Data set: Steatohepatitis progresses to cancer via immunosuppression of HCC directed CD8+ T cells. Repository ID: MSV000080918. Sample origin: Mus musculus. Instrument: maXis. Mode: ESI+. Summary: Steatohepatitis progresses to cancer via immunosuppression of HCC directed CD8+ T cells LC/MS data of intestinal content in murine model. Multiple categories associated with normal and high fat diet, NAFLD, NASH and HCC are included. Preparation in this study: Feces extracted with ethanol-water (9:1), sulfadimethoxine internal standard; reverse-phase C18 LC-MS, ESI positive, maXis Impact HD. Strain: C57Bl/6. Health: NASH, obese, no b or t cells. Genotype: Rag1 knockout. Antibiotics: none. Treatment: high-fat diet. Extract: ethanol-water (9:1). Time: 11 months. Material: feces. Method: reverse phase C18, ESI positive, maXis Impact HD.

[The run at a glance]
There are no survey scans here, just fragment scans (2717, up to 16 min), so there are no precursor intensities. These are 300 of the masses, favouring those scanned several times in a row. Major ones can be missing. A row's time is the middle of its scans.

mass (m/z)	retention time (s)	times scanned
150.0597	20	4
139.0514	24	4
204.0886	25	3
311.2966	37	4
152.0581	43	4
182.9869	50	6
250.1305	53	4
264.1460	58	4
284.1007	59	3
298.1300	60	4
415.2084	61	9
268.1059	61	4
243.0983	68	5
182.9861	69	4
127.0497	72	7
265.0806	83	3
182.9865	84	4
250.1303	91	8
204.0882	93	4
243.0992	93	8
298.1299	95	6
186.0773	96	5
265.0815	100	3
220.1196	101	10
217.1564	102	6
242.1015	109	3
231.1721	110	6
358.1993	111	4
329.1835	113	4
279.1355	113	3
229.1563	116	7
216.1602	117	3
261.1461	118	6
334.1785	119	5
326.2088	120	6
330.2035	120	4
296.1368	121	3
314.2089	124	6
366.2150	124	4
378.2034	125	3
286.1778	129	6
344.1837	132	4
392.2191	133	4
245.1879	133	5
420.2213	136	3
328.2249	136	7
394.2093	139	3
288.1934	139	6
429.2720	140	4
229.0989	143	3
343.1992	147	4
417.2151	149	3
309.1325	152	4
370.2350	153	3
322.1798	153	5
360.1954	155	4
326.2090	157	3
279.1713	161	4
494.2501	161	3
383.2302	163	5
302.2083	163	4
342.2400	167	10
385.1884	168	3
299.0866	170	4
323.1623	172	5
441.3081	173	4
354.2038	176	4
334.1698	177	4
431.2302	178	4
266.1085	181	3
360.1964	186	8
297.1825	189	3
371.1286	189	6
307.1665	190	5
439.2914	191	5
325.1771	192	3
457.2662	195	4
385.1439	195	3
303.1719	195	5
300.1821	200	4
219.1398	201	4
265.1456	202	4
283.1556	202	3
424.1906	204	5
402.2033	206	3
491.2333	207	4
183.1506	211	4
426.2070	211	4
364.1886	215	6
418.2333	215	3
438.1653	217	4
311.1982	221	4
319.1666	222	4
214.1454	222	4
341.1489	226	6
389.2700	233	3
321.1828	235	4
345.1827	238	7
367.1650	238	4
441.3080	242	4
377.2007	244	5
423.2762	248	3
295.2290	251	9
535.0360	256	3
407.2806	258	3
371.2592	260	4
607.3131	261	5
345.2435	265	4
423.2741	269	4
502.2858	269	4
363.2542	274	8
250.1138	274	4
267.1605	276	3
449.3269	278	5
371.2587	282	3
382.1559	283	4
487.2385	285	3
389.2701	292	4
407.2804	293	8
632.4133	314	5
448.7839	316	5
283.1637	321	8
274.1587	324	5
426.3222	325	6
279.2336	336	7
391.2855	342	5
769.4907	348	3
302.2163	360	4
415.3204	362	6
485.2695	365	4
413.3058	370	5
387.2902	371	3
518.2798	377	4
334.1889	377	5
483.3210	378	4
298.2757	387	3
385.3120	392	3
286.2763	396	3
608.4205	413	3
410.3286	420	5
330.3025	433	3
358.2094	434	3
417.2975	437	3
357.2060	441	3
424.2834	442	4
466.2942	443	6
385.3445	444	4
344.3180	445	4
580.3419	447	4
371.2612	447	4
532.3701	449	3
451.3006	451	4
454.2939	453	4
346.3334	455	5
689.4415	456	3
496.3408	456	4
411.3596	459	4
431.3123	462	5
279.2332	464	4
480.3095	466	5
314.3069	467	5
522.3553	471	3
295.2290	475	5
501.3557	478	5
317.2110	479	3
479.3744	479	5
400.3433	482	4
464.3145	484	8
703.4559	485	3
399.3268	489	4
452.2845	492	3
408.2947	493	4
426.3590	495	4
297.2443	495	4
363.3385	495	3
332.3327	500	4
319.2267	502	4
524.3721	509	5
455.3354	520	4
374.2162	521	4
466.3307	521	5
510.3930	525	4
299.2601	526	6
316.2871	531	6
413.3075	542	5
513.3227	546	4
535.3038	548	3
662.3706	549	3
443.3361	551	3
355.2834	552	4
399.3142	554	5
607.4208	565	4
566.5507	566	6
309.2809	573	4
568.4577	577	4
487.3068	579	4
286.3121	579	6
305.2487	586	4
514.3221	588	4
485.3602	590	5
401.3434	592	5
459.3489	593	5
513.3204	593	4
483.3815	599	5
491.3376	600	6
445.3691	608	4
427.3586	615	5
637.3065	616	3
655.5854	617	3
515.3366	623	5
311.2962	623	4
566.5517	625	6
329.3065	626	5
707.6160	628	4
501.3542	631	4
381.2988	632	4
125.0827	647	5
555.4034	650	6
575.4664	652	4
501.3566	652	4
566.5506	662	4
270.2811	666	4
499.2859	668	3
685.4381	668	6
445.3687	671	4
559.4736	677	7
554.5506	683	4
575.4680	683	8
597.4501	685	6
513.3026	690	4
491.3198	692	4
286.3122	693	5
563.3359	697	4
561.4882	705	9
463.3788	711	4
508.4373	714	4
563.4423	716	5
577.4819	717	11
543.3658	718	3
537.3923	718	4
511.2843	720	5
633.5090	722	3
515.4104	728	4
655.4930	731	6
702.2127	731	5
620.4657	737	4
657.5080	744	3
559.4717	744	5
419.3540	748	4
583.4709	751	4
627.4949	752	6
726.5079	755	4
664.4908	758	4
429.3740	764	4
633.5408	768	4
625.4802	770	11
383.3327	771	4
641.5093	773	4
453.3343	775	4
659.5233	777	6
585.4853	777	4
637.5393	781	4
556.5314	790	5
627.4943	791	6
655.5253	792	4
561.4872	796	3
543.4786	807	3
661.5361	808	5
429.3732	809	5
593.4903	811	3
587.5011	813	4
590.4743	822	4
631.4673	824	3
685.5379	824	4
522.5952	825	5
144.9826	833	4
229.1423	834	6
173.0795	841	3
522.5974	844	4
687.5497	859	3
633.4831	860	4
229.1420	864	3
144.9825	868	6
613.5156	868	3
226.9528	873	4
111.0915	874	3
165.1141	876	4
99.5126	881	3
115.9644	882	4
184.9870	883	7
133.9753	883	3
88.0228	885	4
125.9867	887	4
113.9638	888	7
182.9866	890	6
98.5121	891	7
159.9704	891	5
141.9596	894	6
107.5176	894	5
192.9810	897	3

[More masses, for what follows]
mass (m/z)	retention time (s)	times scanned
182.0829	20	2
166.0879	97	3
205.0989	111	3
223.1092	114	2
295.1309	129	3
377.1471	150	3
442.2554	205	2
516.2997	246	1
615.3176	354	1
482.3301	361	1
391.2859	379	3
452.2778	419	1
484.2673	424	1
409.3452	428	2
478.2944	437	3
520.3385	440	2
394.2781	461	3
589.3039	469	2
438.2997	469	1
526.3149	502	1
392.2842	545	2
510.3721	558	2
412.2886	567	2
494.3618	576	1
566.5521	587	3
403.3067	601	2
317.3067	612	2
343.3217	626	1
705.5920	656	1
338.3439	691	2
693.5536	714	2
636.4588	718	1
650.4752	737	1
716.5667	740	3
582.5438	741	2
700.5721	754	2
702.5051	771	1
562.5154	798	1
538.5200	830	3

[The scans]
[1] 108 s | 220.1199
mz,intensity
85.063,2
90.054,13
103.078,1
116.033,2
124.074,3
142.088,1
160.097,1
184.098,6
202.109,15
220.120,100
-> [M+H]+ of pantothenic acid (C9H17NO5); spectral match. CC(C)(CO)C(O)C(=O)NCCC(=O)O.
Peaks: 90.054 C3H8NO2+ (loss of C6H10O3); 116.033 C4H6NO3+ (*C(=O)NCCC(=O)O); 124.074 C7H10NO+; 160.097 C7H14NO3+ (*CNC(=O)C(O)C(C)(C)CO); 184.098 C9H14NO3+ (loss of 2 H2O); 202.109 C9H16NO4+ (loss of H2O); 220.120 C9H18NO5+ (precursor)

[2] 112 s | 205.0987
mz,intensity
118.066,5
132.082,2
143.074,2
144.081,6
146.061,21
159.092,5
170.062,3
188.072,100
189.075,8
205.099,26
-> Tryptophan, C11H12N2O2, [M+H]+, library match (level 2). SMILES NC(Cc1c[nH]c2ccccc12)C(=O)O Alternative with the same formula: O=C(O)CNCc1c[nH]c2ccccc12.
Peaks: 118.066 C8H8N+ (loss of C3H5NO2); 132.082 C9H10N+ (loss of C2H3NO2); 144.081 C10H10N+ (loss of CH3NO2); 146.061 C9H8NO+ (loss of C2H5NO); 159.092 C10H11N2+ (loss of CH2O2); 188.072 C11H10NO2+ (loss of NH3); 205.099 C11H13N2O2+ (precursor)

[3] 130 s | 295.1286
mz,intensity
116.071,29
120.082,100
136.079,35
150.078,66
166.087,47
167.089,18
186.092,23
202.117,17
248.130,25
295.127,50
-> C14H18N2O5, seen as [M+H]+; assigned to Glutamylphenylalanine, NC(CCC(=O)NC(Cc1ccccc1)C(=O)O)C(=O)O. A better scan would help confirm this.
Peaks: 116.071 C5H10NO2+ (loss of C9H9NO3); 120.082 C8H10N+ phenylalanine immonium; 166.087 C9H12NO2+ (*NC(Cc1ccccc1)C(=O)O); 186.092 C12H12NO+ (loss of C2H7NO4); 295.127 C14H19N2O5+ (precursor)
Candidates for C14H18N2O5 [M+H]+, with the chance of each: Glutamylphenylalanine, NC(CCC(=O)NC(Cc1ccccc1)C(=O)O)C(=O)O, p=0.93; something else, p=0.07

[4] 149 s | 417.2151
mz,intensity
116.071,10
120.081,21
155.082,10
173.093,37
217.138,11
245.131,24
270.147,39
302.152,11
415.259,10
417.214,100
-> Likely NC(Cc1ccccc1)C(=O)N1CCCC1C(=O)NCC(=O)N1CCCC1C(=O)O or a close isomer (C21H28N4O5, [M+H]+). Class: Polypeptides.
Peaks: 116.071 C5H10NO2+; 120.081 C8H10N+; 155.082 C7H11N2O2+; 173.093 C7H13N2O3+; 245.131 C19H17+; 417.214 C21H29N4O5+ (precursor)

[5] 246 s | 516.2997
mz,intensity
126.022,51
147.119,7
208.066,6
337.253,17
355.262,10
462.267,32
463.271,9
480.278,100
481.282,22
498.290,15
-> Tentatively taurohyocholic acid, CC(CCC(=O)NCCS(=O)(=O)O)C1CCC2C3C(O)C(O)C4CC(O)CCC4(C)C3CCC12C (C26H45NO7S, [M+H]+). Class: Steroids and steroid derivatives.
Peaks: 126.022 C2H8NO3S+; 147.119 C8H19S+; 355.262 C24H35O2+; 462.267 C26H40NO4S+ (loss of 3 H2O); 480.278 C26H42NO5S+ (loss of 2 H2O); 498.290 C26H44NO6S+ (loss of H2O)
Candidates for C26H45NO7S [M+H]+, with the chance of each: taurohyocholic acid, CC(CCC(=O)NCCS(=O)(=O)O)C1CCC2C3C(O)C(O)C4CC(O)CCC4(C)C3CCC12C, p=0.56; CC(CCC(=O)NCCS(=O)(=O)O)C1CCC2C3CC(O)C4CC(O)CCC4(C)C3CC(O)C12C, p=0.07; CC(CCC(=O)NCCS(=O)(=O)O)C1CCC2C3(O)CCC4CC(O)CCC4(C)C3CC(O)C12C, p=0.05; something else, p=0.32

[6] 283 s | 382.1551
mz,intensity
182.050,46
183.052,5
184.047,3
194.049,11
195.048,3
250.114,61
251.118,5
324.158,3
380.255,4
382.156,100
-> Likely CSc1nc(NCC=C(C)C)c2ncn(C3OC(CO)C(O)C3O)c2n1 (C16H23N5O4S, [M+H]+). Class: Purine nucleosides.
Peaks: 182.050 C6H8N5S+; 184.047 C5H6N5O3+ (loss of C11H18OS); 195.048 C10H11O2S+ (loss of C6H13N5O2); 250.114 C11H16N5S+ (*n1cnc2c(NCC=C(C)C)nc(SC)nc21); 382.156 C16H24N5O4S+ (precursor)
Candidates for C16H23N5O4S [M+H]+, with the chance of each: CSc1nc(NCC=C(C)C)c2ncn(C3OC(CO)C(O)C3O)c2n1, p=0.74; something else, p=0.26

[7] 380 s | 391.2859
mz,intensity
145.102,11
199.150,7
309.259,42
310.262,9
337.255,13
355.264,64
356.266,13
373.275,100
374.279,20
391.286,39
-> Tentative: 12-Ketolithocholic acid (C24H38O4, [M+H]+), CC(CCC(=O)O)C1CCC2C3CCC4CC(O)CCC4(C)C3CC(=O)C12C, or a close isomer. (Steroids and steroid derivatives).
Peaks: 145.102 C11H13+; 199.150 C15H19+ (loss of C9H20O4); 309.259 C23H33+; 337.255 C24H33O+ (loss of 3 H2O); 355.264 C24H35O2+ (loss of 2 H2O); 373.275 C24H37O3+ (loss of H2O); 391.286 C24H39O4+ (precursor)

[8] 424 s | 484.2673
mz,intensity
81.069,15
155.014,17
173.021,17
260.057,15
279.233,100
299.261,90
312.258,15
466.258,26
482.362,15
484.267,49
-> A weak lead: LPS 15:0, C21H42NO9P, [M+H]+. A better scan would help confirm this.
Peaks: 81.069 C6H9+; 173.021 C3H10O6P+; 279.233 C18H31O2+; 299.261 C18H35O3+ (loss of C3H8NO6P); 466.258 C21H41NO8P+ (loss of H2O)

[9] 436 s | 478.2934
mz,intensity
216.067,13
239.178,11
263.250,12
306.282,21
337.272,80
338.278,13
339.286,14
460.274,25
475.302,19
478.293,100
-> Fragments are those of a lysophosphatidylethanolamine. Mass fits LPE 18:2, C23H44NO7P, as [M+H]+.
Peaks: 216.067 C12H10NO3+; 306.282 C20H36NO+ (loss of C3H9O6P); 337.272 C21H37O3+ (loss of C2H8NO4P); 339.286 C21H39O3+ (loss of C2H6NO4P); 478.293 C23H45NO7P+ (precursor)

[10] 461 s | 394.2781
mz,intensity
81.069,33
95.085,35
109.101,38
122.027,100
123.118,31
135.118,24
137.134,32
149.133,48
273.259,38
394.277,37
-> Tentatively S-geranylgeranyl-cysteine, CC(C)=CCCC(C)=CCCC(C)=CCCC(C)=CCSCC(N)C(=O)O (C23H39NO2S, [M+H]+). Class: Prenol lipids.
Peaks: 81.069 C6H9+; 95.085 C7H11+; 109.101 C8H13+; 122.027 C3H8NO2S+; 123.118 C9H15+; 135.118 C10H15+; 137.134 C10H17+; 149.133 C11H17+; 394.277 C23H40NO2S+ (precursor)
Candidates for C23H39NO2S [M+H]+, with the chance of each: S-geranylgeranyl-cysteine, CC(C)=CCCC(C)=CCCC(C)=CCCC(C)=CCSCC(N)C(=O)O, p=0.56; CC(C)=CCCC(C)=CCC(C=C(C)CCC=C(C)C)SCC(N)C(=O)O, p=0.06; CC(C)=CCCC(C)=CCCC(C)=CCCC(C)=CCNC(CS)C(=O)O, p=0.05; CC(C)=CCCC(C)=CCCC(C)=CCCC(C)=CCOC(=O)C(N)CS, p=0.03; something else, p=0.30

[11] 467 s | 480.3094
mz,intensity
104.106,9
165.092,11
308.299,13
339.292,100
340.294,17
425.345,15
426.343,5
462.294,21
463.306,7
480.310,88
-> Level 3: LPE 18:1 | C23H46NO7P | [M+H]+.
Peaks: 165.092 C10H13O2+; 339.292 C21H39O3+ (loss of C2H8NO4P); 462.294 C23H45NO6P+ (loss of H2O); 480.310 C23H47NO7P+ (precursor)

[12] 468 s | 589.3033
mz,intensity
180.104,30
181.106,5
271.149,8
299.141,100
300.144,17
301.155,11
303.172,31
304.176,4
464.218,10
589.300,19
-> [M+H]+ of C33H40N4O6; a weak lead is C=CC1=C(C)C(Cc2[nH]c(Cc3[nH]c(C=C4NC(=O)C(C)=C4CC)c(C)c3CCC(=O)O)c(CCC(=O)O)c2C)NC1=O or something close to it. Class: Tetrapyrroles and derivatives.
Peaks: 271.149 C21H19+; 301.155 C17H21N2O3+; 589.300 C33H41N4O6+ (precursor)

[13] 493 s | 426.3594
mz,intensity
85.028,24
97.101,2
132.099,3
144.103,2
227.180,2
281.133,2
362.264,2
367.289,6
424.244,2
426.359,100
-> Lipid: CAR 18:1 (C25H47NO4, [M+H]+).
Peaks: 85.028 C4H5O2+; 97.101 C7H13+; 144.103 C7H14NO2+; 227.180 C17H23+; 426.359 C25H48NO4+ (precursor)

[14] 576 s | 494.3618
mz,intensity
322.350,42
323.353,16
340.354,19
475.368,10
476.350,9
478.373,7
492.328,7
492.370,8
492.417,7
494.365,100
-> A weak lead: LPE O-20:1, C25H52NO6P, [M+H]+. A better scan would help confirm this.
Peaks: 322.350 C22H44N+ (loss of C3H9O6P); 340.354 C22H46NO+ (loss of C3H7O5P); 476.350 C25H51NO5P+ (loss of H2O); 494.365 C25H53NO6P+ (precursor)

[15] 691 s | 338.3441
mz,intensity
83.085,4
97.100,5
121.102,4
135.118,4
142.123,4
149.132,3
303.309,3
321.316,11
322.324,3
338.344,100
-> Likely the lipid FA 22:1 amide (C22H43NO, [M+H]+).
Peaks: 83.085 C6H11+; 97.100 C7H13+; 121.102 C9H13+; 135.118 C10H15+; 142.123 C8H16NO+ (loss of C14H28); 149.132 C11H17+; 321.316 C22H41O+ (loss of NH3); 338.344 C22H44NO+ (precursor)

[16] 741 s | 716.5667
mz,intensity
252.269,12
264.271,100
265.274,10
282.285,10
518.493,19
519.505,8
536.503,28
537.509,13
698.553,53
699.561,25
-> [M+H]+ of C40H77NO9. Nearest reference: HexCer 34:1;O3; the fit is partial. Only the total of carbons and double bonds is known. Compound class: hexosylceramide.
Peaks: 252.269 C17H34N+; 264.271 C18H34N+; 536.503 C34H66NO3+ (loss of C6H12O6)

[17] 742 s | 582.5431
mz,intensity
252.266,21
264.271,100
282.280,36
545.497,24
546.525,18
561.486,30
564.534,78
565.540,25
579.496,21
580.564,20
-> A weak lead: Cer 36:1;O3, C36H71NO4, [M+H]+.

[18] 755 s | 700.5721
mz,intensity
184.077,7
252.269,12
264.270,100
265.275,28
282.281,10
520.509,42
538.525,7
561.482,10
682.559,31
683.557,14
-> The fragments point to hexosylceramide: HexCer 18:1;O2/16:0, C40H77NO8, [M+H]+.
Peaks: 184.077 C12H10NO+; 252.269 C17H34N+; 264.270 C18H34N+; 282.281 C18H36NO+; 520.509 C34H66NO2+ (loss of C6H12O6); 682.559 C40H76NO7+ (loss of H2O)

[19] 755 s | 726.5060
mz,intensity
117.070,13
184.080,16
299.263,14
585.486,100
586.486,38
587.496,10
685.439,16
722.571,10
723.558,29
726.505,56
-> Lipid: PE 35:4 (C40H72NO8P, [M+H]+).
Peaks: 117.070 C9H9+; 585.486 C38H65O4+ (loss of C2H8NO4P); 586.486 C37H64NO4+ (loss of C3H9O4P); 726.505 C40H73NO8P+ (precursor)

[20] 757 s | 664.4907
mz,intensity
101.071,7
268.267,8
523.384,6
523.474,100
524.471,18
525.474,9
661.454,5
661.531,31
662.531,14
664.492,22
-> [M+H]+ of PE 30:0, C35H70NO8P (rule-based lipid annotation).
Peaks: 523.474 C33H63O4+ (loss of C2H8NO4P); 664.492 C35H71NO8P+ (precursor)

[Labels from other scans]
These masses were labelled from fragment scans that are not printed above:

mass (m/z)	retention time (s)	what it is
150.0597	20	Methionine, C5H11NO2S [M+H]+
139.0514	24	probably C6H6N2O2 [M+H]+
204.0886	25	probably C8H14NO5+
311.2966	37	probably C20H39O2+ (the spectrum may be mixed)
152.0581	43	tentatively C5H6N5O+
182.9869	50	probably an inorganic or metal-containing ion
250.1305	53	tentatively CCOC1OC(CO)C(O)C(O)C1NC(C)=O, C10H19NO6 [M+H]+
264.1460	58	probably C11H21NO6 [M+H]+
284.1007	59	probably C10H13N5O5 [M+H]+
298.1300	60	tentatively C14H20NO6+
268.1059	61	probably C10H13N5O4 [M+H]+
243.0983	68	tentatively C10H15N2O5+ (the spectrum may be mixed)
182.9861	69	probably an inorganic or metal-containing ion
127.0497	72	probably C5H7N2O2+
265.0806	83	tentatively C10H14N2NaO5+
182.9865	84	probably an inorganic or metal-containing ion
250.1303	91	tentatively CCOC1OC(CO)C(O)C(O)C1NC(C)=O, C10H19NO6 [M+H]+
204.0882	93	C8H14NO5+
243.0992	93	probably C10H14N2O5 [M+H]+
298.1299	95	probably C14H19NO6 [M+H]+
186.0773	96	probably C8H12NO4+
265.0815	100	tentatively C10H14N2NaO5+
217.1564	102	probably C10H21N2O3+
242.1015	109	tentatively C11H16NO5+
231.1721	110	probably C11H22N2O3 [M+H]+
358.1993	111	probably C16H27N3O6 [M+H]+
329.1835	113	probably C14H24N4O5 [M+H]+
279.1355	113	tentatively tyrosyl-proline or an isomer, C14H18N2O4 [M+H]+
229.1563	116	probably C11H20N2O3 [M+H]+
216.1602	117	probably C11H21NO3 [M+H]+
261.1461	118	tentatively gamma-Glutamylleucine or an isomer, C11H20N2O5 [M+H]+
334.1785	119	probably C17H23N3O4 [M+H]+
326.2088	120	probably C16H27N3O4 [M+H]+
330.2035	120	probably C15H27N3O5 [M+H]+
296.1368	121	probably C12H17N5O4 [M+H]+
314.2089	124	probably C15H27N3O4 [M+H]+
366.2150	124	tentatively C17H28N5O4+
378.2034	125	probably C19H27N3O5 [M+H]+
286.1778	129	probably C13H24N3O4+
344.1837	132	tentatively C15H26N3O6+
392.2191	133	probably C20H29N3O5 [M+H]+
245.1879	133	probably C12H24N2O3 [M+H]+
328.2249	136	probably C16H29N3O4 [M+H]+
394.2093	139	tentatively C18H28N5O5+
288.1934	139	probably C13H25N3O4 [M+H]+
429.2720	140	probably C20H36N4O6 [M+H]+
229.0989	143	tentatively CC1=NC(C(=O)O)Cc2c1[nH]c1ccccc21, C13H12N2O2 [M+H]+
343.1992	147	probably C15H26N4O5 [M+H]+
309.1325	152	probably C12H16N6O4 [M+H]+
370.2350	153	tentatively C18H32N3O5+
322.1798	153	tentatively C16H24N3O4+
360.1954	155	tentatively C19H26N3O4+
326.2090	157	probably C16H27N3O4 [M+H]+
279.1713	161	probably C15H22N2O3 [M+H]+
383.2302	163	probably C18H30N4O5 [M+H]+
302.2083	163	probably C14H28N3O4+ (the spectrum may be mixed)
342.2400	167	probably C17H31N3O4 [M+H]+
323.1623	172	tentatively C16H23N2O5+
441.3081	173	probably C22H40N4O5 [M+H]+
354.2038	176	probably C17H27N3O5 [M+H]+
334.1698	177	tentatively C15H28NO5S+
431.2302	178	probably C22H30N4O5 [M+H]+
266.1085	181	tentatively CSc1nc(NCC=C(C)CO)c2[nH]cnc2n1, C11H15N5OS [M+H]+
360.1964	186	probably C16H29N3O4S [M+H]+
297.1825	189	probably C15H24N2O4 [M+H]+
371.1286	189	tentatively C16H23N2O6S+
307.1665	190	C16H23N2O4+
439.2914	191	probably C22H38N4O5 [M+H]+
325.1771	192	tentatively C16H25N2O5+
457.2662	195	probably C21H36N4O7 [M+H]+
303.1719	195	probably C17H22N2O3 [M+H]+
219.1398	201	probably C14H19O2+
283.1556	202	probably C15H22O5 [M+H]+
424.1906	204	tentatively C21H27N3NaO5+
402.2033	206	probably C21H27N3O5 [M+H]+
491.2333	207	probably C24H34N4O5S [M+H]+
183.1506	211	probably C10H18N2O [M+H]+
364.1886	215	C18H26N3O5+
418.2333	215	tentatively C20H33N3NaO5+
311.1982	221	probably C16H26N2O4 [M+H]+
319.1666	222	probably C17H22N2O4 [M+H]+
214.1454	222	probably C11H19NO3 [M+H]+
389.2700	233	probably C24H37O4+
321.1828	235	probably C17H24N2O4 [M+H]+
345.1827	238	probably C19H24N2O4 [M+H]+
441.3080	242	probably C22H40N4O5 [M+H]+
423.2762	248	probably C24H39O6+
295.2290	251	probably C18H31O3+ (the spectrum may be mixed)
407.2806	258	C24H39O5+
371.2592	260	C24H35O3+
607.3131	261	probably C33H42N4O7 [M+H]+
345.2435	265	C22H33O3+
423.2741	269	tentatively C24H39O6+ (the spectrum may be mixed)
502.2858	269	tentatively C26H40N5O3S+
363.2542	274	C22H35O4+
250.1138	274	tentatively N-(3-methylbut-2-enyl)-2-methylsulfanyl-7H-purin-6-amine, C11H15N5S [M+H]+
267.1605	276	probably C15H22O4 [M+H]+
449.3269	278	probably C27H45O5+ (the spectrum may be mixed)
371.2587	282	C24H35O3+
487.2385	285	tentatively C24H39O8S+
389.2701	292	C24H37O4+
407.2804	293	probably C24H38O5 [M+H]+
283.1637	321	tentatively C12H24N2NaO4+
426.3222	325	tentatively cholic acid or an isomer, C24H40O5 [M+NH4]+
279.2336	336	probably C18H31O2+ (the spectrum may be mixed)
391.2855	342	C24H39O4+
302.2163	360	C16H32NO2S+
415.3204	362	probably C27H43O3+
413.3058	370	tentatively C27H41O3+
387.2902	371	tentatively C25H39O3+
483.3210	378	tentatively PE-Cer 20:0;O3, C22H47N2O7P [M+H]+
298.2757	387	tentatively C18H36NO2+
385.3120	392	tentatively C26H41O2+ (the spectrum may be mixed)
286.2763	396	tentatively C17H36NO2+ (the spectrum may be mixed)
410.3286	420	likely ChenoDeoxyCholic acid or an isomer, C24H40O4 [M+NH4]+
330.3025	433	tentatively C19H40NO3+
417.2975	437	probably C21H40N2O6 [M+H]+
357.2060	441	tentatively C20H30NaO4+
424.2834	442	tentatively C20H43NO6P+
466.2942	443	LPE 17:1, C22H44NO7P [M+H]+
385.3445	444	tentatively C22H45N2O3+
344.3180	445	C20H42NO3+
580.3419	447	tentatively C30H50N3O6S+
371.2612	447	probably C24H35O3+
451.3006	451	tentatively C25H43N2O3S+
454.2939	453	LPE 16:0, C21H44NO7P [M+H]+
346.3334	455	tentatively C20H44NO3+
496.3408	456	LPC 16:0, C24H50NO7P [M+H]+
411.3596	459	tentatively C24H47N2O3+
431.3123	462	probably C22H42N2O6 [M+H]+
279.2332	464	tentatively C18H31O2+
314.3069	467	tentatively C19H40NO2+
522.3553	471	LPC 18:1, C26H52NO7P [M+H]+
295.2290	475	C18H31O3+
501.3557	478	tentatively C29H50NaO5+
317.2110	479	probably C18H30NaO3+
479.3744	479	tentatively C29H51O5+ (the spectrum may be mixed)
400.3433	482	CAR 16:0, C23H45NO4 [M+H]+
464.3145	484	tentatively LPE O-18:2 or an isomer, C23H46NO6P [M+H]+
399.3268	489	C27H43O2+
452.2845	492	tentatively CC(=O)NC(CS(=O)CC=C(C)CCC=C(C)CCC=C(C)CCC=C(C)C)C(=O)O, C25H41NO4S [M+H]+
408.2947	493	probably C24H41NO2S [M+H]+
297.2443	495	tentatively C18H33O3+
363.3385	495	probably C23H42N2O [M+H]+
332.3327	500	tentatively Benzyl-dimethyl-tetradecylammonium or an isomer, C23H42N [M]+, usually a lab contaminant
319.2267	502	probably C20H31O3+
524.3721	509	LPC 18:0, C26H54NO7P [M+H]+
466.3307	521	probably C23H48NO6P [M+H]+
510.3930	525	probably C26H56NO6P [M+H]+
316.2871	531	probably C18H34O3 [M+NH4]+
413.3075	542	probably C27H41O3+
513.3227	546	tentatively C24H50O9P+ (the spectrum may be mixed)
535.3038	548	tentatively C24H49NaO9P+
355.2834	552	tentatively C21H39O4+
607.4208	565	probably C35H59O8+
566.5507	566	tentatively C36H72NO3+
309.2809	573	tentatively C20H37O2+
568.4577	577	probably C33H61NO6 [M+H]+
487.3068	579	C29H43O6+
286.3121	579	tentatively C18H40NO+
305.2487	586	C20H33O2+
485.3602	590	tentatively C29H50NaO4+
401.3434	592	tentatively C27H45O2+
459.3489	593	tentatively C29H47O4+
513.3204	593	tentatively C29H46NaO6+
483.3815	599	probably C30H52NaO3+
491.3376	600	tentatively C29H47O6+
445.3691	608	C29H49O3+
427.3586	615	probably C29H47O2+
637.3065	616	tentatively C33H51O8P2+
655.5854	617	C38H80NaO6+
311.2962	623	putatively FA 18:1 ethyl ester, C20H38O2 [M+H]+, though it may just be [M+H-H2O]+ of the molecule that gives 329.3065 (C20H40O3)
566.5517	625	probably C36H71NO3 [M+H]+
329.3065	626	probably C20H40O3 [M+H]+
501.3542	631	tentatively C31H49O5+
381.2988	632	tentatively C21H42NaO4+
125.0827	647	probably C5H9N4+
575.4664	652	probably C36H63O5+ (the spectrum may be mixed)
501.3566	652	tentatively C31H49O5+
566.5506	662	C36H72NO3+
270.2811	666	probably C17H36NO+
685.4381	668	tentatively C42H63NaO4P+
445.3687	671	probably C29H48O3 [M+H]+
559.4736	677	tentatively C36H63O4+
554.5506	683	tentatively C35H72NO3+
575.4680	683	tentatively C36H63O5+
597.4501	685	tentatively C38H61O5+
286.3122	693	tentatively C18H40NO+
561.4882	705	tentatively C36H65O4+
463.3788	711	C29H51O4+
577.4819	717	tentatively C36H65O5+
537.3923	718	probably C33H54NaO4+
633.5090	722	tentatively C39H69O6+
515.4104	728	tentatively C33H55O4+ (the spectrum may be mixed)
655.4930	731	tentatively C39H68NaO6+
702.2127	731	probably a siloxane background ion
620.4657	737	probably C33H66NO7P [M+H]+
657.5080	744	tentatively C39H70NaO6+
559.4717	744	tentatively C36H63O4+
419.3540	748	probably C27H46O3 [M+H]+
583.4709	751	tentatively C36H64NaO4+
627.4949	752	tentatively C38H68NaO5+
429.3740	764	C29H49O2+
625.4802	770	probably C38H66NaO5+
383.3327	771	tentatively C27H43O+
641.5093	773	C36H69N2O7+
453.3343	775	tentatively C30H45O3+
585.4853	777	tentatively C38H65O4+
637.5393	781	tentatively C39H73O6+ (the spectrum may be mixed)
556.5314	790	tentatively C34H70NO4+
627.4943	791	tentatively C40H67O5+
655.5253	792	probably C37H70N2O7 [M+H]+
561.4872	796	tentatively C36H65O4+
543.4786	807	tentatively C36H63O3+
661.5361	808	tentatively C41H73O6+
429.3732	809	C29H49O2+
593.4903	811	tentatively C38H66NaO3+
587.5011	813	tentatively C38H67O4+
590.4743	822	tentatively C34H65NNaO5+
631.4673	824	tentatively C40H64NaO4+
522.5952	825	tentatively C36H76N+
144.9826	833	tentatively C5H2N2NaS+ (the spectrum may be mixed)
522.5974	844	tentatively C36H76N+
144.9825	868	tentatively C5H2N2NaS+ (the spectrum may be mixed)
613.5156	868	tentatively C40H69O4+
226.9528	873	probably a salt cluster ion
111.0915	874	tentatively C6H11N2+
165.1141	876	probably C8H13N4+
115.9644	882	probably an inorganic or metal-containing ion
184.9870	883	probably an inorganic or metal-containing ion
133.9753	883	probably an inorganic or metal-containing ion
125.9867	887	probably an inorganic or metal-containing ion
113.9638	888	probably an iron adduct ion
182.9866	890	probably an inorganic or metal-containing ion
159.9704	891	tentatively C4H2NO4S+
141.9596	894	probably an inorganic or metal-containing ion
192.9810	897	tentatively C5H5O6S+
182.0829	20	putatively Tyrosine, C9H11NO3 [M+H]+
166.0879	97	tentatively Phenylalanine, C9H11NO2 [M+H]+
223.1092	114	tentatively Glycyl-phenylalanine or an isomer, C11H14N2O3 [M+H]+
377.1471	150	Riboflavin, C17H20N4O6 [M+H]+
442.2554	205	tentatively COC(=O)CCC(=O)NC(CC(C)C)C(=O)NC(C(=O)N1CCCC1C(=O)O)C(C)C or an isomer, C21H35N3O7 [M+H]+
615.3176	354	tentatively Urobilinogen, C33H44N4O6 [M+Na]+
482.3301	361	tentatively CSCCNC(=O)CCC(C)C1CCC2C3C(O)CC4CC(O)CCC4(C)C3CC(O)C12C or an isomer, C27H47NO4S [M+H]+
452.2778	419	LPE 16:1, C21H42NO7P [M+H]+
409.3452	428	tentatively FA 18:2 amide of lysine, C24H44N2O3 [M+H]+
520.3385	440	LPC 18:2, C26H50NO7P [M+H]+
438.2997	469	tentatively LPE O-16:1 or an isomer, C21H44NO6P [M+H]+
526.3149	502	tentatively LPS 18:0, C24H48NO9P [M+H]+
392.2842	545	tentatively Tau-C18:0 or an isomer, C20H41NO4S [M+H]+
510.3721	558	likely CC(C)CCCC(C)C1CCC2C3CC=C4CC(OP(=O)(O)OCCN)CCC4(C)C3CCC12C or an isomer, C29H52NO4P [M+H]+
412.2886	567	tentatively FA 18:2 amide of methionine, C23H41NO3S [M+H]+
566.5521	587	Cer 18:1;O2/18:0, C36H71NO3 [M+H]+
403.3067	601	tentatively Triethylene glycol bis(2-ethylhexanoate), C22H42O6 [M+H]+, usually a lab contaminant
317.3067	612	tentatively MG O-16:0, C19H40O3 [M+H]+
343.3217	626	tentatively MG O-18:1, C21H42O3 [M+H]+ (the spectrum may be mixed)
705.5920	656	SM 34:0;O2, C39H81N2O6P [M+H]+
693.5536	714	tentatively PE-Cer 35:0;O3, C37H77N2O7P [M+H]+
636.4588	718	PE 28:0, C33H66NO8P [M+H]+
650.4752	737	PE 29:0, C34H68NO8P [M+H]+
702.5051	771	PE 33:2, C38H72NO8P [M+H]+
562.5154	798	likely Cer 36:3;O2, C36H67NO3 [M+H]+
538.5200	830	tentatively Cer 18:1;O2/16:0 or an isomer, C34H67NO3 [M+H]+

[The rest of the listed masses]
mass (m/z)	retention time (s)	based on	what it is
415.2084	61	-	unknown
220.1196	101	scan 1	putatively pantothenic acid, C9H17NO5 [M+H]+
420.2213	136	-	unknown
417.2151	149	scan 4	likely NC(Cc1ccccc1)C(=O)N1CCCC1C(=O)NCC(=O)N1CCCC1C(=O)O or an isomer, C21H28N4O5 [M+H]+
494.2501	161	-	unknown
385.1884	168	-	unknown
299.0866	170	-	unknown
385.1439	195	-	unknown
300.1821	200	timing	probably [M+NH4]+ of the molecule that gives 283.1556 (C15H22O5)
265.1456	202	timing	probably [M+H-H2O]+ of the molecule that gives 283.1556 (C15H22O5)
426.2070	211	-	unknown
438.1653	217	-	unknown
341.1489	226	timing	probably [M+Na]+ of the molecule that gives 319.1666 (C17H22N2O4)
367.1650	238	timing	probably [M+Na]+ of the molecule that gives 345.1827 (C19H24N2O4)
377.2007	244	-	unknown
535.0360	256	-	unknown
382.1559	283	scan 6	likely CSc1nc(NCC=C(C)C)c2ncn(C3OC(CO)C(O)C3O)c2n1, C16H23N5O4S [M+H]+
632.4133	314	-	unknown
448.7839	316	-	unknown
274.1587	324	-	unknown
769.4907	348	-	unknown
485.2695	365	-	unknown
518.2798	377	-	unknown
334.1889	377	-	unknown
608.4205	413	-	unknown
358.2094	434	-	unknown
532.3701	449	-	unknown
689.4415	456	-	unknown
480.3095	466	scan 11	LPE 18:1, C23H46NO7P [M+H]+
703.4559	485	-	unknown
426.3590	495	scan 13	CAR 18:1, C25H47NO4 [M+H]+
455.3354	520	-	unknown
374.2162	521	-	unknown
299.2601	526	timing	probably [M+H]+ of the molecule that gives 316.2871 (C18H34O3)
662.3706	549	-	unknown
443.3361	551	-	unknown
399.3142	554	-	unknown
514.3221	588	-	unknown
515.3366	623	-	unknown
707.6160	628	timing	probably [2M+Na]+ of the molecule that gives 343.3217 (tentatively MG O-18:1)
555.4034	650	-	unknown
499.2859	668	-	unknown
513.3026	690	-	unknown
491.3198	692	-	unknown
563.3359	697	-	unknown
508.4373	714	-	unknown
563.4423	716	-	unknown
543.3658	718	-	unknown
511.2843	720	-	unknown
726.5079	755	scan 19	PE 35:4, C40H72NO8P [M+H]+
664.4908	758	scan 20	PE 30:0, C35H70NO8P [M+H]+
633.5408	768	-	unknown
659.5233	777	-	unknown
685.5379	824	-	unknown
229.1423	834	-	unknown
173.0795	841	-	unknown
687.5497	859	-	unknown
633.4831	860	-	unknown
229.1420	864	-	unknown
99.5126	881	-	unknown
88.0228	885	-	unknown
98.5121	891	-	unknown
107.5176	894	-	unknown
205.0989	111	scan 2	putatively Tryptophan or an isomer, C11H12N2O2 [M+H]+
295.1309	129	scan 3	likely Glutamylphenylalanine, C14H18N2O5 [M+H]+
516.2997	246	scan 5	tentatively taurohyocholic acid, C26H45NO7S [M+H]+
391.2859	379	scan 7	tentatively 12-Ketolithocholic acid or an isomer, C24H38O4 [M+H]+
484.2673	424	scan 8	tentatively LPS 15:0, C21H42NO9P [M+H]+
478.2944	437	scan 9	LPE 18:2, C23H44NO7P [M+H]+
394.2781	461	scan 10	tentatively S-geranylgeranyl-cysteine, C23H39NO2S [M+H]+
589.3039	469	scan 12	tentatively C=CC1=C(C)C(Cc2[nH]c(Cc3[nH]c(C=C4NC(=O)C(C)=C4CC)c(C)c3CCC(=O)O)c(CCC(=O)O)c2C)NC1=O or an isomer, C33H40N4O6 [M+H]+
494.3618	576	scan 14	tentatively LPE O-20:1, C25H52NO6P [M+H]+
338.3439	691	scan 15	likely FA 22:1 amide, C22H43NO [M+H]+, usually a lab contaminant
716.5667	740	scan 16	tentatively HexCer 34:1;O3 or an isomer, C40H77NO9 [M+H]+
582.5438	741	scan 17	tentatively Cer 36:1;O3, C36H71NO4 [M+H]+
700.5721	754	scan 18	HexCer 18:1;O2/16:0, C40H77NO8 [M+H]+

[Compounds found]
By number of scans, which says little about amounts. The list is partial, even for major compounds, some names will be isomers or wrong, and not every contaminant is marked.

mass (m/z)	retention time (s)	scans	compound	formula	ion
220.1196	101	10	putatively pantothenic acid	C9H17NO5	[M+H]+
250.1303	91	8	tentatively CCOC1OC(CO)C(O)C(O)C1NC(C)=O	C10H19NO6	[M+H]+
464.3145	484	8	tentatively LPE O-18:2 or an isomer	C23H46NO6P	[M+H]+
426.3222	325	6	tentatively cholic acid or an isomer	C24H40O5	[M+NH4]+
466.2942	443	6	LPE 17:1	C22H44NO7P	[M+H]+
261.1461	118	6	tentatively gamma-Glutamylleucine or an isomer	C11H20N2O5	[M+H]+
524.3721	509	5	LPC 18:0	C26H54NO7P	[M+H]+
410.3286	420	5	likely ChenoDeoxyCholic acid or an isomer	C24H40O4	[M+NH4]+
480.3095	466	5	LPE 18:1	C23H46NO7P	[M+H]+
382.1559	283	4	likely CSc1nc(NCC=C(C)C)c2ncn(C3OC(CO)C(O)C3O)c2n1	C16H23N5O4S	[M+H]+
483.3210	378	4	tentatively PE-Cer 20:0;O3	C22H47N2O7P	[M+H]+
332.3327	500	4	tentatively Benzyl-dimethyl-tetradecylammonium or an isomer, usually a lab contaminant	C23H42N	[M]+
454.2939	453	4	LPE 16:0	C21H44NO7P	[M+H]+
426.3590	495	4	CAR 18:1	C25H47NO4	[M+H]+
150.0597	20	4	Methionine	C5H11NO2S	[M+H]+
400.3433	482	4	CAR 16:0	C23H45NO4	[M+H]+
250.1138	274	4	tentatively N-(3-methylbut-2-enyl)-2-methylsulfanyl-7H-purin-6-amine	C11H15N5S	[M+H]+
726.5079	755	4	PE 35:4	C40H72NO8P	[M+H]+
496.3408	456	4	LPC 16:0	C24H50NO7P	[M+H]+
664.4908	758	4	PE 30:0	C35H70NO8P	[M+H]+
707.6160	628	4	tentatively MG O-18:1 (the spectrum may be mixed)	C21H42O3	probably [2M+Na]+
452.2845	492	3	tentatively CC(=O)NC(CS(=O)CC=C(C)CCC=C(C)CCC=C(C)CCC=C(C)C)C(=O)O	C25H41NO4S	[M+H]+
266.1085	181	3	tentatively CSc1nc(NCC=C(C)CO)c2[nH]cnc2n1	C11H15N5OS	[M+H]+
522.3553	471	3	LPC 18:1	C26H52NO7P	[M+H]+
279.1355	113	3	tentatively tyrosyl-proline or an isomer	C14H18N2O4	[M+H]+
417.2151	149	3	likely NC(Cc1ccccc1)C(=O)N1CCCC1C(=O)NCC(=O)N1CCCC1C(=O)O or an isomer	C21H28N4O5	[M+H]+
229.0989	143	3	tentatively CC1=NC(C(=O)O)Cc2c1[nH]c1ccccc21	C13H12N2O2	[M+H]+
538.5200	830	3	tentatively Cer 18:1;O2/16:0 or an isomer	C34H67NO3	[M+H]+
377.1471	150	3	Riboflavin	C17H20N4O6	[M+H]+
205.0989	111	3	putatively Tryptophan or an isomer	C11H12N2O2	[M+H]+
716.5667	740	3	tentatively HexCer 34:1;O3 or an isomer	C40H77NO9	[M+H]+
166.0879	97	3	tentatively Phenylalanine	C9H11NO2	[M+H]+
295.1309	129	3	likely Glutamylphenylalanine	C14H18N2O5	[M+H]+
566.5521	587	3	Cer 18:1;O2/18:0	C36H71NO3	[M+H]+
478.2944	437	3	LPE 18:2	C23H44NO7P	[M+H]+
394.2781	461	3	tentatively S-geranylgeranyl-cysteine	C23H39NO2S	[M+H]+
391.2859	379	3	tentatively 12-Ketolithocholic acid or an isomer	C24H38O4	[M+H]+
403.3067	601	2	tentatively Triethylene glycol bis(2-ethylhexanoate), usually a lab contaminant	C22H42O6	[M+H]+
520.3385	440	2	LPC 18:2	C26H50NO7P	[M+H]+
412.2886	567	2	tentatively FA 18:2 amide of methionine	C23H41NO3S	[M+H]+
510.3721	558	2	likely CC(C)CCCC(C)C1CCC2C3CC=C4CC(OP(=O)(O)OCCN)CCC4(C)C3CCC12C or an isomer	C29H52NO4P	[M+H]+
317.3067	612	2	tentatively MG O-16:0	C19H40O3	[M+H]+
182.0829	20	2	putatively Tyrosine	C9H11NO3	[M+H]+
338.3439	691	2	likely FA 22:1 amide, usually a lab contaminant	C22H43NO	[M+H]+
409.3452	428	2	tentatively FA 18:2 amide of lysine	C24H44N2O3	[M+H]+
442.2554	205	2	tentatively COC(=O)CCC(=O)NC(CC(C)C)C(=O)NC(C(=O)N1CCCC1C(=O)O)C(C)C or an isomer	C21H35N3O7	[M+H]+
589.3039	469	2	tentatively C=CC1=C(C)C(Cc2[nH]c(Cc3[nH]c(C=C4NC(=O)C(C)=C4CC)c(C)c3CCC(=O)O)c(CCC(=O)O)c2C)NC1=O or an isomer	C33H40N4O6	[M+H]+
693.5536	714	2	tentatively PE-Cer 35:0;O3	C37H77N2O7P	[M+H]+
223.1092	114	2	tentatively Glycyl-phenylalanine or an isomer	C11H14N2O3	[M+H]+
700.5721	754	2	HexCer 18:1;O2/16:0	C40H77NO8	[M+H]+
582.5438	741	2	tentatively Cer 36:1;O3	C36H71NO4	[M+H]+
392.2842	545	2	tentatively Tau-C18:0 or an isomer	C20H41NO4S	[M+H]+
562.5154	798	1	likely Cer 36:3;O2	C36H67NO3	[M+H]+
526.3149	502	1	tentatively LPS 18:0	C24H48NO9P	[M+H]+
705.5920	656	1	SM 34:0;O2	C39H81N2O6P	[M+H]+
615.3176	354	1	tentatively Urobilinogen	C33H44N4O6	[M+Na]+
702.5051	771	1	PE 33:2	C38H72NO8P	[M+H]+
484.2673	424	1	tentatively LPS 15:0	C21H42NO9P	[M+H]+
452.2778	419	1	LPE 16:1	C21H42NO7P	[M+H]+
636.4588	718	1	PE 28:0	C33H66NO8P	[M+H]+
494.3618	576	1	tentatively LPE O-20:1	C25H52NO6P	[M+H]+
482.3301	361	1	tentatively CSCCNC(=O)CCC(C)C1CCC2C3C(O)CC4CC(O)CCC4(C)C3CC(O)C12C or an isomer	C27H47NO4S	[M+H]+
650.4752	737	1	PE 29:0	C34H68NO8P	[M+H]+
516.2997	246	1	tentatively taurohyocholic acid	C26H45NO7S	[M+H]+
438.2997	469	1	tentatively LPE O-16:1 or an isomer	C21H44NO6P	[M+H]+